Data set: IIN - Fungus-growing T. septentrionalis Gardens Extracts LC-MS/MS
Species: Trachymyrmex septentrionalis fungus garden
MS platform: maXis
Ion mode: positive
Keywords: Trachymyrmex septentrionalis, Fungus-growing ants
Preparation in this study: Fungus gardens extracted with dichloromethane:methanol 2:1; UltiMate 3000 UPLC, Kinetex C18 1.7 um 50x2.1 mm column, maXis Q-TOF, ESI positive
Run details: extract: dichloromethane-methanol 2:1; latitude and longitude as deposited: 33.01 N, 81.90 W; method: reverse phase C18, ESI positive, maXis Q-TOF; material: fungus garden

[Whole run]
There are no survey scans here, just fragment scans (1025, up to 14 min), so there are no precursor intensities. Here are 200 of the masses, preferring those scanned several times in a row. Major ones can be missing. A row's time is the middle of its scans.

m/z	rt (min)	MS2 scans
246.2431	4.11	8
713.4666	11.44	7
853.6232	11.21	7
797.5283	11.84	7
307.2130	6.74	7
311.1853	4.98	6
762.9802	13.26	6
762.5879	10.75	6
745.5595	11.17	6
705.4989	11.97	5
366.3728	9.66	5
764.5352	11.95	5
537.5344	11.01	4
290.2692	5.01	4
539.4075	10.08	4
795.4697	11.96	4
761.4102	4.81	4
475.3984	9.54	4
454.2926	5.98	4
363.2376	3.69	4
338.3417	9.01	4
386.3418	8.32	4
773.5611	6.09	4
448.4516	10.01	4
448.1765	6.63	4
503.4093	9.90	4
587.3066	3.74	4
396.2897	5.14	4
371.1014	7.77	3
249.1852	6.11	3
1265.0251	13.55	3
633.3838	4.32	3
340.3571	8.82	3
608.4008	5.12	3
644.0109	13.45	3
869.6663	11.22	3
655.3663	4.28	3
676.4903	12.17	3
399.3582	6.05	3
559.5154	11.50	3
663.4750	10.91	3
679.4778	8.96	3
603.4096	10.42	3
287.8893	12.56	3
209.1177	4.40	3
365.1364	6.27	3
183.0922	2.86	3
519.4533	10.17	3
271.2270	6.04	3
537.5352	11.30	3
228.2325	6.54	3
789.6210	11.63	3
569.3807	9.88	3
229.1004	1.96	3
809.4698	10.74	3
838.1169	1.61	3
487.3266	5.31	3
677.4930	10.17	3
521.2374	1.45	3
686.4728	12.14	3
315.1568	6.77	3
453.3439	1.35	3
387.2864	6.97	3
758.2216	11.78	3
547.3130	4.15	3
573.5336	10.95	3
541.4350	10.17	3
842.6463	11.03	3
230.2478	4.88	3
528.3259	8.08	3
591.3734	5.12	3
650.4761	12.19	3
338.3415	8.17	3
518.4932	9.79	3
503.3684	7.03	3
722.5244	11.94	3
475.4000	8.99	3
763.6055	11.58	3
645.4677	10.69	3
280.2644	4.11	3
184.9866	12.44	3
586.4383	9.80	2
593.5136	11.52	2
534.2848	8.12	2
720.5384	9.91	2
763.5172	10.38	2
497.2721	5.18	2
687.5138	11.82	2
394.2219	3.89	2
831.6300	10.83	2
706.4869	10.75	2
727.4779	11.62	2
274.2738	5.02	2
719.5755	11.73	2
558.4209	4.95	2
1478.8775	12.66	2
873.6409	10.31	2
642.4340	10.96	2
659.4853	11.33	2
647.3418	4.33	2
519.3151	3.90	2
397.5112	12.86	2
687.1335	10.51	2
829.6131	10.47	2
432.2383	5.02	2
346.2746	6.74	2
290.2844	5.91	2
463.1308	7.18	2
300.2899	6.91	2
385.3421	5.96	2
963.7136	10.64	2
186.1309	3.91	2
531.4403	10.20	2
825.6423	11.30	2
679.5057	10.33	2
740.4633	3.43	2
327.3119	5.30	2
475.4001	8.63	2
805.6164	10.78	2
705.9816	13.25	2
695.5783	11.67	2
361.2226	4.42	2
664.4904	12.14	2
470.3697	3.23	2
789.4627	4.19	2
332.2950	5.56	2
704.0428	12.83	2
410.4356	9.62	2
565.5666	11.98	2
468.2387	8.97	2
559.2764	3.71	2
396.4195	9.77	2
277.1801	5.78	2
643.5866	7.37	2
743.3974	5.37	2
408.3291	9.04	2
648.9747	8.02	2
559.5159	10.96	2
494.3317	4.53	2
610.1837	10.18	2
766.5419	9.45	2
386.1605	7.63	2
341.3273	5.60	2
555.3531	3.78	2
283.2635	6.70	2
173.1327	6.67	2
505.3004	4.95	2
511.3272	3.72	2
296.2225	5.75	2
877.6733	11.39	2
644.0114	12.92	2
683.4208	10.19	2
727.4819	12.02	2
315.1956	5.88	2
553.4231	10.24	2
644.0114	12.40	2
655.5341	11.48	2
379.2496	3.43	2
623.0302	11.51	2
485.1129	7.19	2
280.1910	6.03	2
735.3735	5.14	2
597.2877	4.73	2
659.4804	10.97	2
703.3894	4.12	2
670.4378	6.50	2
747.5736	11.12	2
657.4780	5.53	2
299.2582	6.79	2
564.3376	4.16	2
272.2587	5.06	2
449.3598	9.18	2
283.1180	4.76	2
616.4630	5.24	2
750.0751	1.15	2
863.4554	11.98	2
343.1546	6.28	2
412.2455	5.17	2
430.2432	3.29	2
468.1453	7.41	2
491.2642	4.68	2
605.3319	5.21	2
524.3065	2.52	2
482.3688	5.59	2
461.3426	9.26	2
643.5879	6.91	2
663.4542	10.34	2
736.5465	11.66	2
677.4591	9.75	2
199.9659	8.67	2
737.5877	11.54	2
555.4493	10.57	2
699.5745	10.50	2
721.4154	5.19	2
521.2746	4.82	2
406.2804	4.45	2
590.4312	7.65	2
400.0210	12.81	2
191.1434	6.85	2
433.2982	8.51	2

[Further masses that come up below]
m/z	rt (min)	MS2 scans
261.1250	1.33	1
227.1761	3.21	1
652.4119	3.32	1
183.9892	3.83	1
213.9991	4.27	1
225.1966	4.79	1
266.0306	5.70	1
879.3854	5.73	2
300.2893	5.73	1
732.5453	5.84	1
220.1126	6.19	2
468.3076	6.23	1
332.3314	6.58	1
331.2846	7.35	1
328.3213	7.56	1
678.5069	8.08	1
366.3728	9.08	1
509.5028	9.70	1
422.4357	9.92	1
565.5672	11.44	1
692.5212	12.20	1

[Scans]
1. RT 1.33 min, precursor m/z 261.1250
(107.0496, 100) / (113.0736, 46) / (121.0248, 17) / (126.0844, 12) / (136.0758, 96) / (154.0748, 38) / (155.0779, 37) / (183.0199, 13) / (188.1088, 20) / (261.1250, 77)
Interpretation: Likely cyclo(tyrosyl-prolyl), O=C1NC(Cc2ccc(O)cc2)C(=O)N2CCCC12 or a close isomer (C14H16N2O3, [M+H]+). This scan alone may not settle the call. (p = 0.74).
Peak assignments:
  261.1250 C14H17N2O3+ precursor
  136.0758 C8H10NO+
  107.0496 C7H7O+

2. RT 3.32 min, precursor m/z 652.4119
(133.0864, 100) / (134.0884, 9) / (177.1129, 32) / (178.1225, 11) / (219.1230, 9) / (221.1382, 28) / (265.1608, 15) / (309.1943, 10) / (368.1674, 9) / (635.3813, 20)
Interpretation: Likely HO-PEG14-OH, OCCOCCOCCOCCOCCOCCOCCOCCOCCOCCOCCOCCOCCOCCO (C28H58O15, [M+NH4]+). (p = 0.84). Likely class: Organooxygen compounds.
Peak assignments:
  635.3813 C28H59O15+ loss of NH3
  265.1608 C19H21O+
  221.1382 C10H21O5+
  219.1230 C10H19O5+
  178.1225 C11H16NO+
  177.1129 C8H17O4+
  133.0864 C6H13O3+
Candidates for C28H58O15 [M+NH4]+, with the chance of each:
  HO-PEG14-OH, OCCOCCOCCOCCOCCOCCOCCOCCOCCOCCOCCOCCOCCOCCO: 84%
  none of these: 16%

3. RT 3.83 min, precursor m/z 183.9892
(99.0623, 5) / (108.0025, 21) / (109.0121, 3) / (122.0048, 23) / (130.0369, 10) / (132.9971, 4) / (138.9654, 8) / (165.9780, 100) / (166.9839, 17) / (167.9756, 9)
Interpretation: [M+H]+ of C7H5NOS2; best candidate, uncertain: 2-hydroxysulfanyl-1,3-benzothiazole, OSc1nc2ccccc2s1. (p = 0.59).
Peak assignments:
  165.9780 C7H4NS2+ loss of H2O
  122.0048 C6H4NS+ loss of CH2OS
Candidates for C7H5NOS2 [M+H]+, with the chance of each:
  2-hydroxysulfanyl-1,3-benzothiazole, OSc1nc2ccccc2s1: 59%
  none of these: 41%

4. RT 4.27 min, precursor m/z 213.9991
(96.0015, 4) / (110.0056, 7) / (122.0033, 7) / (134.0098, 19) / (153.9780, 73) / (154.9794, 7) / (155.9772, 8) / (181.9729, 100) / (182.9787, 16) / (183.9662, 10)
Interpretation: [M+H]+ of C8H7NO2S2; best candidate, uncertain: methyl 1,3-benzothiazole-2-sulfinate, COS(=O)c1nc2ccccc2s1. (p = 0.61).
Peak assignments:
  181.9729 C7H4NOS2+ loss of CH4O
  153.9780 C6H4NS2+ loss of C2H4O2
  110.0056 C5H4NS+
Candidates for C8H7NO2S2 [M+H]+, with the chance of each:
  methyl 1,3-benzothiazole-2-sulfinate, COS(=O)c1nc2ccccc2s1: 61%
  COC(=O)c1ccsc1N=CC=S: 4%
  none of these: 35%

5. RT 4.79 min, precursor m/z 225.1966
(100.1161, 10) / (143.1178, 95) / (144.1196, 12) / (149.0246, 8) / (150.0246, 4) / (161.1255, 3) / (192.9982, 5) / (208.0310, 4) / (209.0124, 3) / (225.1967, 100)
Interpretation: [M+H]+ of C13H24N2O; best candidate, uncertain: Dicyclohexylurea, O=C(NC1CCCCC1)NC1CCCCC1. This scan alone may not settle the call. (p = 0.60).
Peak assignments:
  225.1967 C13H25N2O+ precursor
  143.1178 C7H15N2O+ loss of C6H10
Candidates for C13H24N2O [M+H]+, with the chance of each:
  Dicyclohexylurea, O=C(NC1CCCCC1)NC1CCCCC1: 60%
  none of these: 40%

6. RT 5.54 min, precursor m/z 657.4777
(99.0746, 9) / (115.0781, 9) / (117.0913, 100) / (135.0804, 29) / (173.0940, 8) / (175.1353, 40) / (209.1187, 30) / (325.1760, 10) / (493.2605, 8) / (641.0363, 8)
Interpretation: Likely PPG (11), CC(O)COC(C)COC(C)COC(C)COC(C)COC(C)COC(C)COC(C)COC(C)COC(C)COC(C)CO (C33H68O12, [M+H]+). (p = 0.85). Likely class: Organooxygen compounds.
Peak assignments:
  209.1187 C12H17O3+
  135.0804 C9H11O+
  117.0913 C6H13O2+
Candidates for C33H68O12 [M+H]+, with the chance of each:
  PPG (11), CC(O)COC(C)COC(C)COC(C)COC(C)COC(C)COC(C)COC(C)COC(C)COC(C)COC(C)CO: 85%
  none of these: 15%

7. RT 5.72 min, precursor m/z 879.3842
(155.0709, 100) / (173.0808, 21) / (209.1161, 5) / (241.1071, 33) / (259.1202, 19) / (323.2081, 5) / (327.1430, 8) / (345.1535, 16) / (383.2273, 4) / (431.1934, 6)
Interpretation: [M+H]+ of C40H62O21; best candidate, uncertain: CC(O)CC(=O)OC(C)CC(=O)OC(C)CC(=O)OC(C)CC(=O)OC(C)CC(=O)OC(C)CC(=O)OC(C)CC(=O)OC(C)CC(=O)OC(C)CC(=O)OC(C)CC(=O)O. (p = 0.60). Likely class: Carboxylic acids and derivatives.
Peak assignments:
  431.1934 C20H31O10+
  383.2273 C17H35O9+
  345.1535 C16H25O8+
  327.1430 C16H23O7+
  323.2081 C15H31O7+
  241.1071 C12H17O5+
  209.1161 C12H17O3+
  173.0808 C8H13O4+
  155.0709 C8H11O3+
Candidates for C40H62O21 [M+H]+, with the chance of each:
  CC(O)CC(=O)OC(C)CC(=O)OC(C)CC(=O)OC(C)CC(=O)OC(C)CC(=O)OC(C)CC(=O)OC(C)CC(=O)OC(C)CC(=O)OC(C)CC(=O)OC(C)CC(=O)O: 60%
  none of these: 40%

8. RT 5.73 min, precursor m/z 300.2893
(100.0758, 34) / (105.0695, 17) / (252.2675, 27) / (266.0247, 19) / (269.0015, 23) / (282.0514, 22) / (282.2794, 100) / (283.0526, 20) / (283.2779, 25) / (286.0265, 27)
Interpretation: Tentatively the lipid SPB 18:1;O2 (C18H37NO2, [M+H]+). Some main peaks are unassigned, so the spectrum may be mixed.

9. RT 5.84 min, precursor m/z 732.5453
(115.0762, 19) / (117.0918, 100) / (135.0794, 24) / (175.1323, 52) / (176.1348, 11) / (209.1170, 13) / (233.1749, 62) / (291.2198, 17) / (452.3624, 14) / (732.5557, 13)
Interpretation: [M+NH4]+ of C36H74O13; best candidate, uncertain: PPG (12), CC(O)COC(C)COC(C)COC(C)COC(C)COC(C)COC(C)COC(C)COC(C)COC(C)COC(C)COC(C)CO. (p = 0.54).
Peak assignments:
  233.1749 C12H25O4+
  209.1170 C12H17O3+
  175.1323 C9H19O3+
  135.0794 C9H11O+
  117.0918 C6H13O2+
  115.0762 C6H11O2+
Candidates for C36H74O13 [M+NH4]+, with the chance of each:
  PPG (12), CC(O)COC(C)COC(C)COC(C)COC(C)COC(C)COC(C)COC(C)COC(C)COC(C)COC(C)COC(C)CO: 54%
  none of these: 46%

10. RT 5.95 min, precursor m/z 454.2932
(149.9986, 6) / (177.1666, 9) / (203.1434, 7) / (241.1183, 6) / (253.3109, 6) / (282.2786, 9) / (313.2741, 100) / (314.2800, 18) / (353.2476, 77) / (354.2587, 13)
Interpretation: Fragments are those of a lysophosphatidylethanolamine. Mass fits LPE 16:0, C21H44NO7P, as [M+H]+.
Peak assignments:
  313.2741 C19H37O3+
  282.2786 C18H36NO+
  241.1183 C9H22O5P+
  203.1434 C14H19O+

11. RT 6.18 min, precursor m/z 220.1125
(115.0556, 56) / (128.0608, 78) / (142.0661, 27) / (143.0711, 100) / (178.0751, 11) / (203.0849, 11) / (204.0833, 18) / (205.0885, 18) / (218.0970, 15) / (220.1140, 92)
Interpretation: [M+H]+ of C16H13N; best candidate, uncertain: N-Phenyl-1-naphthylamine, c1ccc(Nc2cccc3ccccc23)cc1.

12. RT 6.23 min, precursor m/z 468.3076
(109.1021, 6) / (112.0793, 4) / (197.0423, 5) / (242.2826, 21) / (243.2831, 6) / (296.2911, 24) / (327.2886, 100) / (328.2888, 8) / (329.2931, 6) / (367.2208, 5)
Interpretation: LPE 17:0, C22H46NO7P, [M+H]+; lysophosphatidylethanolamine by its class-specific fragments.
Peak assignments:
  327.2886 C20H39O3+
  242.2826 C16H36N+
  109.1021 C8H13+

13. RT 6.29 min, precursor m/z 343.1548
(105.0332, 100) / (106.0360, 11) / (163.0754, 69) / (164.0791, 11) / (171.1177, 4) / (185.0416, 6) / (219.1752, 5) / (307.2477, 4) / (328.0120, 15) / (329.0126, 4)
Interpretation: Likely Di(propylene glycol) dibenzoate, CC(COCC(C)OC(=O)c1ccccc1)OC(=O)c1ccccc1 or a close isomer (C20H22O5, [M+H]+). (p = 0.74). Likely class: Benzene and substituted derivatives.
Peak assignments:
  163.0754 C10H11O2+
  105.0332 C7H5O+
Candidates for C20H22O5 [M+H]+, with the chance of each:
  Di(propylene glycol) dibenzoate, CC(COCC(C)OC(=O)c1ccccc1)OC(=O)c1ccccc1: 43%
  2-(2-benzoyloxypropoxy)propyl benzoate, CC(COC(=O)c1ccccc1)OCC(C)OC(=O)c1ccccc1: 10%
  3-(3-benzoyloxypropoxy)propyl benzoate, O=C(OCCCOCCCOC(=O)c1ccccc1)c1ccccc1: 9%
  3-(2-benzoyloxypropoxy)propyl benzoate, CC(COCCCOC(=O)c1ccccc1)OC(=O)c1ccccc1: 4%
  none of these: 34%

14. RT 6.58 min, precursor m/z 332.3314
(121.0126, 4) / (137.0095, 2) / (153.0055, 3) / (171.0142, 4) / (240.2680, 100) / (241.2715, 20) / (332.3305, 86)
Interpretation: Benzyl-dimethyl-tetradecylammonium, CCCCCCCCCCCCCC[N+](C)(C)Cc1ccccc1 or a close isomer (C23H42N, [M]+). (p = 0.90). Likely class: Benzene and substituted derivatives. This scan alone may not settle the call.
Peak assignments:
  332.3305 C23H42N+ precursor
  240.2680 C16H34N+ loss of C7H8

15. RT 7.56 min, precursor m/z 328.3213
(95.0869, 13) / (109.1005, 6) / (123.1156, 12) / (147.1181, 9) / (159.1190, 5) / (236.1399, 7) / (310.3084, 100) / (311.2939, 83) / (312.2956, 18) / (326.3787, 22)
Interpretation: Tentatively NAE 18:0, CCCCCCCCCCCCCCCCCC(=O)NCCO or a related isomer (C20H41NO2, [M+H]+). (p = 0.56).
Peak assignments:
  311.2939 C20H39O2+ loss of NH3
  310.3084 C20H40NO+ loss of H2O
  123.1156 C9H15+
  109.1005 C8H13+

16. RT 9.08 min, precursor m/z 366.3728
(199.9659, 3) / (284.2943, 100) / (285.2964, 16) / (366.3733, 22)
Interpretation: Tentatively N-cyclohexyloctadecanamide, CCCCCCCCCCCCCCCCCC(=O)NC1CCCCC1 or a related isomer (C24H47NO, [M+H]+). (p = 0.66).
Peak assignments:
  366.3733 C24H48NO+ precursor
  284.2943 C18H38NO+ loss of C6H10

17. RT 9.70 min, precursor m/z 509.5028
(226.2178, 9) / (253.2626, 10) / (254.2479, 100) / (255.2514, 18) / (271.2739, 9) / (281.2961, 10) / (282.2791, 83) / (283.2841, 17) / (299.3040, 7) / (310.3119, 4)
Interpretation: Tentatively N-[2-(tetradecanoylamino)ethyl]hexadecanamide, CCCCCCCCCCCCCCCC(=O)NCCNC(=O)CCCCCCCCCCCCC or a related isomer (C32H64N2O2, [M+H]+). (p = 0.50). Likely class: Fatty Acyls.
Peak assignments:
  299.3040 C18H39N2O+
  282.2791 C18H36NO+
  281.2961 C18H37N2+
  271.2739 C16H35N2O+
  254.2479 C16H32NO+
  253.2626 C16H33N2+
  226.2178 C14H28NO+

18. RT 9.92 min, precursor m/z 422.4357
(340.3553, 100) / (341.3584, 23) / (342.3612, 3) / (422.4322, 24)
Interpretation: Likely N-cyclohexyldocosanamide, CCCCCCCCCCCCCCCCCCCCCC(=O)NC1CCCCC1 or a close isomer (C28H55NO, [M+H]+). (p = 0.74). Likely class: Fatty Acyls.
Peak assignments:
  422.4322 C28H56NO+ precursor
  340.3553 C22H46NO+ loss of C6H10

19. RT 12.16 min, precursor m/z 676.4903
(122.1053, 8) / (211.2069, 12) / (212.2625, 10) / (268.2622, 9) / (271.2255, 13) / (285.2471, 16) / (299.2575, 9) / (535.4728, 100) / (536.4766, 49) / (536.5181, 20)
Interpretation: phosphatidylethanolamine; PE 31:1; C36H70NO8P; [M+H]+.
Peak assignments:
  535.4728 C34H63O4+
  299.2575 C18H35O3+
  271.2255 C16H31O3+
  268.2622 C17H34NO+
  211.2069 C14H27O+

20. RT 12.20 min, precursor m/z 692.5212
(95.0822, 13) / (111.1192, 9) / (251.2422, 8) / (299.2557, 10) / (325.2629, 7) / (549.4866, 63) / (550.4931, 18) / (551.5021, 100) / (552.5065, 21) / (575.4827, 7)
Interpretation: Fragments are those of a phosphatidylethanolamine. Mass fits PE 32:0, C37H74NO8P, as [M+H]+.
Peak assignments:
  551.5021 C35H67O4+
  550.4931 C31H69NO4P+
  549.4866 C35H65O4+
  299.2557 C18H35O3+

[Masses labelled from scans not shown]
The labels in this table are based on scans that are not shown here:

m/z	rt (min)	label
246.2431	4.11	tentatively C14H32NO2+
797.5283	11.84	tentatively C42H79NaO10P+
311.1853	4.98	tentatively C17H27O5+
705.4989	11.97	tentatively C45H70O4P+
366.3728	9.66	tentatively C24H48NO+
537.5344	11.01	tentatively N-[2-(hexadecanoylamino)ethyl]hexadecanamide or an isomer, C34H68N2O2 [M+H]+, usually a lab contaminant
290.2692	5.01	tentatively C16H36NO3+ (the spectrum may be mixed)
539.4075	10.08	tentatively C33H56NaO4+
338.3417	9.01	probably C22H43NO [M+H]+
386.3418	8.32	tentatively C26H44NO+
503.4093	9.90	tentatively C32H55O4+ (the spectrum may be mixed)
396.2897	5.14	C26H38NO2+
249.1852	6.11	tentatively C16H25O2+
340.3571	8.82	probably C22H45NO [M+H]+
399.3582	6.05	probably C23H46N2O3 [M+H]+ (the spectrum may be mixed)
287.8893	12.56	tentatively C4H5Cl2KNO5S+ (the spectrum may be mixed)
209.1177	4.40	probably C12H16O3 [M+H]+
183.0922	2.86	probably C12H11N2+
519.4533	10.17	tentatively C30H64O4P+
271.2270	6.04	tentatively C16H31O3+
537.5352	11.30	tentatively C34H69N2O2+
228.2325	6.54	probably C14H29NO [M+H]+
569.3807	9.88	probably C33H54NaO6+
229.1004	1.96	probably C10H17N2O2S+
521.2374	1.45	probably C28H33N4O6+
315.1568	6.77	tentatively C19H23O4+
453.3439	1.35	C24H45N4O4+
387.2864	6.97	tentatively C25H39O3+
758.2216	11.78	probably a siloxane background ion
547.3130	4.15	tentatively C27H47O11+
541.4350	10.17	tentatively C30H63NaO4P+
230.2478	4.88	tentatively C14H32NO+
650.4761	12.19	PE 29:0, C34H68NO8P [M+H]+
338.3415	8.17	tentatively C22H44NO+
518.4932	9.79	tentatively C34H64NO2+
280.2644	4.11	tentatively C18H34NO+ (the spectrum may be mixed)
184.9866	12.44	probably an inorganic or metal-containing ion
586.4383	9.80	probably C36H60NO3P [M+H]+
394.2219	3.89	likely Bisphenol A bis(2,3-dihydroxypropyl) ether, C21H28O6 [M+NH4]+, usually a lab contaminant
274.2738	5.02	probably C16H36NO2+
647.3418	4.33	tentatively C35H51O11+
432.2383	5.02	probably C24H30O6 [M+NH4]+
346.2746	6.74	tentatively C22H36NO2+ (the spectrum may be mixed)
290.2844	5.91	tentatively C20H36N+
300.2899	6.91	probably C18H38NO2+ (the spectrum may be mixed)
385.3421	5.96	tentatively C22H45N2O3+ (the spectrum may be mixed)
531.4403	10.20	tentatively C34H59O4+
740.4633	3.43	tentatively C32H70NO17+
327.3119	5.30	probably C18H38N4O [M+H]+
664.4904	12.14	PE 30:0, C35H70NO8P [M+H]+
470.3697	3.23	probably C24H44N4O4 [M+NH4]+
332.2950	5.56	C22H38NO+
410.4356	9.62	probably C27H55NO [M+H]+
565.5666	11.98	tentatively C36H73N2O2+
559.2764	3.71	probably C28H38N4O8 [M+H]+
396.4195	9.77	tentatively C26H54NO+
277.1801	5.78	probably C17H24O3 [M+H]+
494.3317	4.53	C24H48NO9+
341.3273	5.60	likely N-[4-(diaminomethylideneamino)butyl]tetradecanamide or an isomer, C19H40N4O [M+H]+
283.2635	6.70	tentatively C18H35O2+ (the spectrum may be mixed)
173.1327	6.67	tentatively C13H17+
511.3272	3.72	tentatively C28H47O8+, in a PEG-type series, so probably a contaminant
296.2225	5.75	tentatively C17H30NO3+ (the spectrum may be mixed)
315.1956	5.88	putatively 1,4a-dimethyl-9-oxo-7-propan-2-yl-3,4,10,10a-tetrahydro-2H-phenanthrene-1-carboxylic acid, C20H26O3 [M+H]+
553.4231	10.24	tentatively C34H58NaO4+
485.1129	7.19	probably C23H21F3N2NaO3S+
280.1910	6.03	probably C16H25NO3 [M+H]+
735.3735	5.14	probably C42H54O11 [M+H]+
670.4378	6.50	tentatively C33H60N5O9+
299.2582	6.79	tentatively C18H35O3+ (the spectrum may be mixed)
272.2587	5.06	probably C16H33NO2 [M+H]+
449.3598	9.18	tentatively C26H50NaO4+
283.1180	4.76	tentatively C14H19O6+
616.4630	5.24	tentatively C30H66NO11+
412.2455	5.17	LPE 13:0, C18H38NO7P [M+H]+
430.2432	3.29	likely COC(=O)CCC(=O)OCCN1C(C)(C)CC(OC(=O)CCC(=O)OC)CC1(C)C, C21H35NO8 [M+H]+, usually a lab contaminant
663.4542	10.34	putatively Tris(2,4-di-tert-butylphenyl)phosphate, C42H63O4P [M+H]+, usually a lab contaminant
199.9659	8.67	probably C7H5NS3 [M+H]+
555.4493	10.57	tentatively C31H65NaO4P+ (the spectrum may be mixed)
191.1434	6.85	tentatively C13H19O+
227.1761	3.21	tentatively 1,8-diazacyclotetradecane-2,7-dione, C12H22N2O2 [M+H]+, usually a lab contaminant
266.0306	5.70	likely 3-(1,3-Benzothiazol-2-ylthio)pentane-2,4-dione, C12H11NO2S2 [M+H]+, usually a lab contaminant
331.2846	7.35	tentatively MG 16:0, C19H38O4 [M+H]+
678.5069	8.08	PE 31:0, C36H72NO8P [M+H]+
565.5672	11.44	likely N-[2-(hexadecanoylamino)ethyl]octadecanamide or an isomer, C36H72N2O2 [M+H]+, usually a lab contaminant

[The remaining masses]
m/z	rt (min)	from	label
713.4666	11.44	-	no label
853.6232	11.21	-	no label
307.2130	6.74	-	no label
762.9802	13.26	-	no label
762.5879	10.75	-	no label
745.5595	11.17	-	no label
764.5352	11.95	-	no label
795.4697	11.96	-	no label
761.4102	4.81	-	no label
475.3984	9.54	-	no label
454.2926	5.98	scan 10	LPE 16:0, C21H44NO7P [M+H]+
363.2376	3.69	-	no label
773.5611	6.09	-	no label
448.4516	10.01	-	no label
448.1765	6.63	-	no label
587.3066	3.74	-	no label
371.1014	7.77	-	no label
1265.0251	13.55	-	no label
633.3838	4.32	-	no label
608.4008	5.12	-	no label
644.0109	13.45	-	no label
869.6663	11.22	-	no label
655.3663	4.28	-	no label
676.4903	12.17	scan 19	PE 31:1, C36H70NO8P [M+H]+
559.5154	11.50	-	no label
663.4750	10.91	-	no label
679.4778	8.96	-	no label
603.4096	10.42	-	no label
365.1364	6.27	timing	probably [M+Na]+ of the molecule that gives 343.1546 (likely Di(propylene glycol) dibenzoate or an isomer), usually a lab contaminant
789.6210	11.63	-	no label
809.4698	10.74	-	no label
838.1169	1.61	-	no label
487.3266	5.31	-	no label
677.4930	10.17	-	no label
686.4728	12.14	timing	probably [M+Na]+ of the molecule that gives 664.4904 (PE 30:0)
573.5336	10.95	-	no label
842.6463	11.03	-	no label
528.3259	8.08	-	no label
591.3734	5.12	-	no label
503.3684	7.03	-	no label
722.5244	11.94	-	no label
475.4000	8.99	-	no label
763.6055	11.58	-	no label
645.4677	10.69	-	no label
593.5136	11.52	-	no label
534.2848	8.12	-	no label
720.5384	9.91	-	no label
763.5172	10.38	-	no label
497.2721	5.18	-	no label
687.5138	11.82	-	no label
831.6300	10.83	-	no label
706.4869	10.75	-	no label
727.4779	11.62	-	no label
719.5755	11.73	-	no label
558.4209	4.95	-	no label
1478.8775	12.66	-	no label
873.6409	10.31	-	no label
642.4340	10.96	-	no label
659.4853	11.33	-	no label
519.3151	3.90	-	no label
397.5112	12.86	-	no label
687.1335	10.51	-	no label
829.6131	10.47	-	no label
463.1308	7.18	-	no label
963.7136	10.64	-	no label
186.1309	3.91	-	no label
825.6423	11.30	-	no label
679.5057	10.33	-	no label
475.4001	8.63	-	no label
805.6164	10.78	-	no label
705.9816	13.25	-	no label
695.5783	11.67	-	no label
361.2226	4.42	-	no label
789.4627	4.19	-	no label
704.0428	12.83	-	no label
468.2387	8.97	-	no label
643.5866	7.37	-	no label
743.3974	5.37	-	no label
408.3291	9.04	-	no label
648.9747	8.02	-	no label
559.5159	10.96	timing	probably [M+Na]+ of the molecule that gives 537.5344 (tentatively N-[2-(hexadecanoylamino)ethyl]hexadecanamide or an isomer), usually a lab contaminant
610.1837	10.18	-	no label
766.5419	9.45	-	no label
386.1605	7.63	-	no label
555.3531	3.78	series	probably a PEG-type polymer or detergent, one of a series with steps of C2H4O
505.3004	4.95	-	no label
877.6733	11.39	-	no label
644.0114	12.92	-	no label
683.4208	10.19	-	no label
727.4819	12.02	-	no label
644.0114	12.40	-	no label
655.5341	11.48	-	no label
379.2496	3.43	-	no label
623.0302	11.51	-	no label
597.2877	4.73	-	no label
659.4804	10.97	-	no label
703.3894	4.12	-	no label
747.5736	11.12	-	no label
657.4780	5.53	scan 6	likely PPG (11), C33H68O12 [M+H]+, usually a lab contaminant
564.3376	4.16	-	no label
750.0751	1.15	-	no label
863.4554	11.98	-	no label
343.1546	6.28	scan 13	likely Di(propylene glycol) dibenzoate or an isomer, C20H22O5 [M+H]+, usually a lab contaminant
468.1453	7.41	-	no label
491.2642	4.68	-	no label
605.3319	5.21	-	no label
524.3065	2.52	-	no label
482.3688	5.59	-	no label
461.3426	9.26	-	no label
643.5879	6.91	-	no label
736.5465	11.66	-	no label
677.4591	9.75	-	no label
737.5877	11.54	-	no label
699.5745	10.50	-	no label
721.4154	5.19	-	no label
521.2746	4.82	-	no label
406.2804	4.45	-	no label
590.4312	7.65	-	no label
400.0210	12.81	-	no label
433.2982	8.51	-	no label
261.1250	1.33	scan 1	likely cyclo(tyrosyl-prolyl) or an isomer, C14H16N2O3 [M+H]+
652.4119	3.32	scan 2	likely HO-PEG14-OH, C28H58O15 [M+NH4]+, usually a lab contaminant
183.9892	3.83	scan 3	tentatively 2-hydroxysulfanyl-1,3-benzothiazole, C7H5NOS2 [M+H]+, usually a lab contaminant
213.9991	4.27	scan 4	tentatively methyl 1,3-benzothiazole-2-sulfinate, C8H7NO2S2 [M+H]+, usually a lab contaminant
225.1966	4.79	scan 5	tentatively Dicyclohexylurea, C13H24N2O [M+H]+, usually a lab contaminant
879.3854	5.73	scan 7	tentatively CC(O)CC(=O)OC(C)CC(=O)OC(C)CC(=O)OC(C)CC(=O)OC(C)CC(=O)OC(C)CC(=O)OC(C)CC(=O)OC(C)CC(=O)OC(C)CC(=O)OC(C)CC(=O)O, C40H62O21 [M+H]+
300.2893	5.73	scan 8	tentatively SPB 18:1;O2, C18H37NO2 [M+H]+ (the spectrum may be mixed)
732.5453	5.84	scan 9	tentatively PPG (12), C36H74O13 [M+NH4]+, usually a lab contaminant
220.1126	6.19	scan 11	tentatively N-Phenyl-1-naphthylamine, C16H13N [M+H]+, usually a lab contaminant
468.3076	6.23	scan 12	LPE 17:0, C22H46NO7P [M+H]+
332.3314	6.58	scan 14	likely Benzyl-dimethyl-tetradecylammonium or an isomer, C23H42N [M]+, usually a lab contaminant
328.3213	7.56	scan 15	tentatively NAE 18:0 or an isomer, C20H41NO2 [M+H]+
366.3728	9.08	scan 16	tentatively N-cyclohexyloctadecanamide or an isomer, C24H47NO [M+H]+, usually a lab contaminant
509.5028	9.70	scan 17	tentatively N-[2-(tetradecanoylamino)ethyl]hexadecanamide or an isomer, C32H64N2O2 [M+H]+, usually a lab contaminant
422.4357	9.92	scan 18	likely N-cyclohexyldocosanamide or an isomer, C28H55NO [M+H]+, usually a lab contaminant
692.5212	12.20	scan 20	PE 32:0, C37H74NO8P [M+H]+

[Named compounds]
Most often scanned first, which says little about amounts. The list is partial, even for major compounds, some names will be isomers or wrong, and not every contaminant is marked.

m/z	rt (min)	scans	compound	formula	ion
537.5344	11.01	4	tentatively N-[2-(hexadecanoylamino)ethyl]hexadecanamide or an isomer, usually a lab contaminant	C34H68N2O2	[M+H]+
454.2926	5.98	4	LPE 16:0	C21H44NO7P	[M+H]+
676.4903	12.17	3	PE 31:1	C36H70NO8P	[M+H]+
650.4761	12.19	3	PE 29:0	C34H68NO8P	[M+H]+
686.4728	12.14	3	PE 30:0	C35H70NO8P	probably [M+Na]+
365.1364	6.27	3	likely Di(propylene glycol) dibenzoate or an isomer, usually a lab contaminant	C20H22O5	probably [M+Na]+
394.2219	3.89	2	likely Bisphenol A bis(2,3-dihydroxypropyl) ether, usually a lab contaminant	C21H28O6	[M+NH4]+
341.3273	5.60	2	likely N-[4-(diaminomethylideneamino)butyl]tetradecanamide or an isomer	C19H40N4O	[M+H]+
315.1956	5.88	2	putatively 1,4a-dimethyl-9-oxo-7-propan-2-yl-3,4,10,10a-tetrahydro-2H-phenanthrene-1-carboxylic acid	C20H26O3	[M+H]+
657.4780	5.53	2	likely PPG (11), usually a lab contaminant	C33H68O12	[M+H]+
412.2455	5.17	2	LPE 13:0	C18H38NO7P	[M+H]+
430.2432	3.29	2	likely COC(=O)CCC(=O)OCCN1C(C)(C)CC(OC(=O)CCC(=O)OC)CC1(C)C, usually a lab contaminant	C21H35NO8	[M+H]+
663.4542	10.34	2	putatively Tris(2,4-di-tert-butylphenyl)phosphate, usually a lab contaminant	C42H63O4P	[M+H]+
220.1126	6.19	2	tentatively N-Phenyl-1-naphthylamine, usually a lab contaminant	C16H13N	[M+H]+
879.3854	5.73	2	tentatively CC(O)CC(=O)OC(C)CC(=O)OC(C)CC(=O)OC(C)CC(=O)OC(C)CC(=O)OC(C)CC(=O)OC(C)CC(=O)OC(C)CC(=O)OC(C)CC(=O)OC(C)CC(=O)O	C40H62O21	[M+H]+
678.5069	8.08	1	PE 31:0	C36H72NO8P	[M+H]+
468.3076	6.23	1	LPE 17:0	C22H46NO7P	[M+H]+
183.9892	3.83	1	tentatively 2-hydroxysulfanyl-1,3-benzothiazole, usually a lab contaminant	C7H5NOS2	[M+H]+
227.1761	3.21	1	tentatively 1,8-diazacyclotetradecane-2,7-dione, usually a lab contaminant	C12H22N2O2	[M+H]+
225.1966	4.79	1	tentatively Dicyclohexylurea, usually a lab contaminant	C13H24N2O	[M+H]+
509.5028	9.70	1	tentatively N-[2-(tetradecanoylamino)ethyl]hexadecanamide or an isomer, usually a lab contaminant	C32H64N2O2	[M+H]+
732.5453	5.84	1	tentatively PPG (12), usually a lab contaminant	C36H74O13	[M+NH4]+
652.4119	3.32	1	likely HO-PEG14-OH, usually a lab contaminant	C28H58O15	[M+NH4]+
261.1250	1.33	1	likely cyclo(tyrosyl-prolyl) or an isomer	C14H16N2O3	[M+H]+
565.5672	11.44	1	likely N-[2-(hexadecanoylamino)ethyl]octadecanamide or an isomer, usually a lab contaminant	C36H72N2O2	[M+H]+
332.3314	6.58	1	likely Benzyl-dimethyl-tetradecylammonium or an isomer, usually a lab contaminant	C23H42N	[M]+
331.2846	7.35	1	tentatively MG 16:0	C19H38O4	[M+H]+
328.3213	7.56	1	tentatively NAE 18:0 or an isomer	C20H41NO2	[M+H]+
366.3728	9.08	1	tentatively N-cyclohexyloctadecanamide or an isomer, usually a lab contaminant	C24H47NO	[M+H]+
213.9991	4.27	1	tentatively methyl 1,3-benzothiazole-2-sulfinate, usually a lab contaminant	C8H7NO2S2	[M+H]+
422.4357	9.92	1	likely N-cyclohexyldocosanamide or an isomer, usually a lab contaminant	C28H55NO	[M+H]+
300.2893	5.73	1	tentatively SPB 18:1;O2 (the spectrum may be mixed)	C18H37NO2	[M+H]+
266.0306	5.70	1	likely 3-(1,3-Benzothiazol-2-ylthio)pentane-2,4-dione, usually a lab contaminant	C12H11NO2S2	[M+H]+
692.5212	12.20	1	PE 32:0	C37H74NO8P	[M+H]+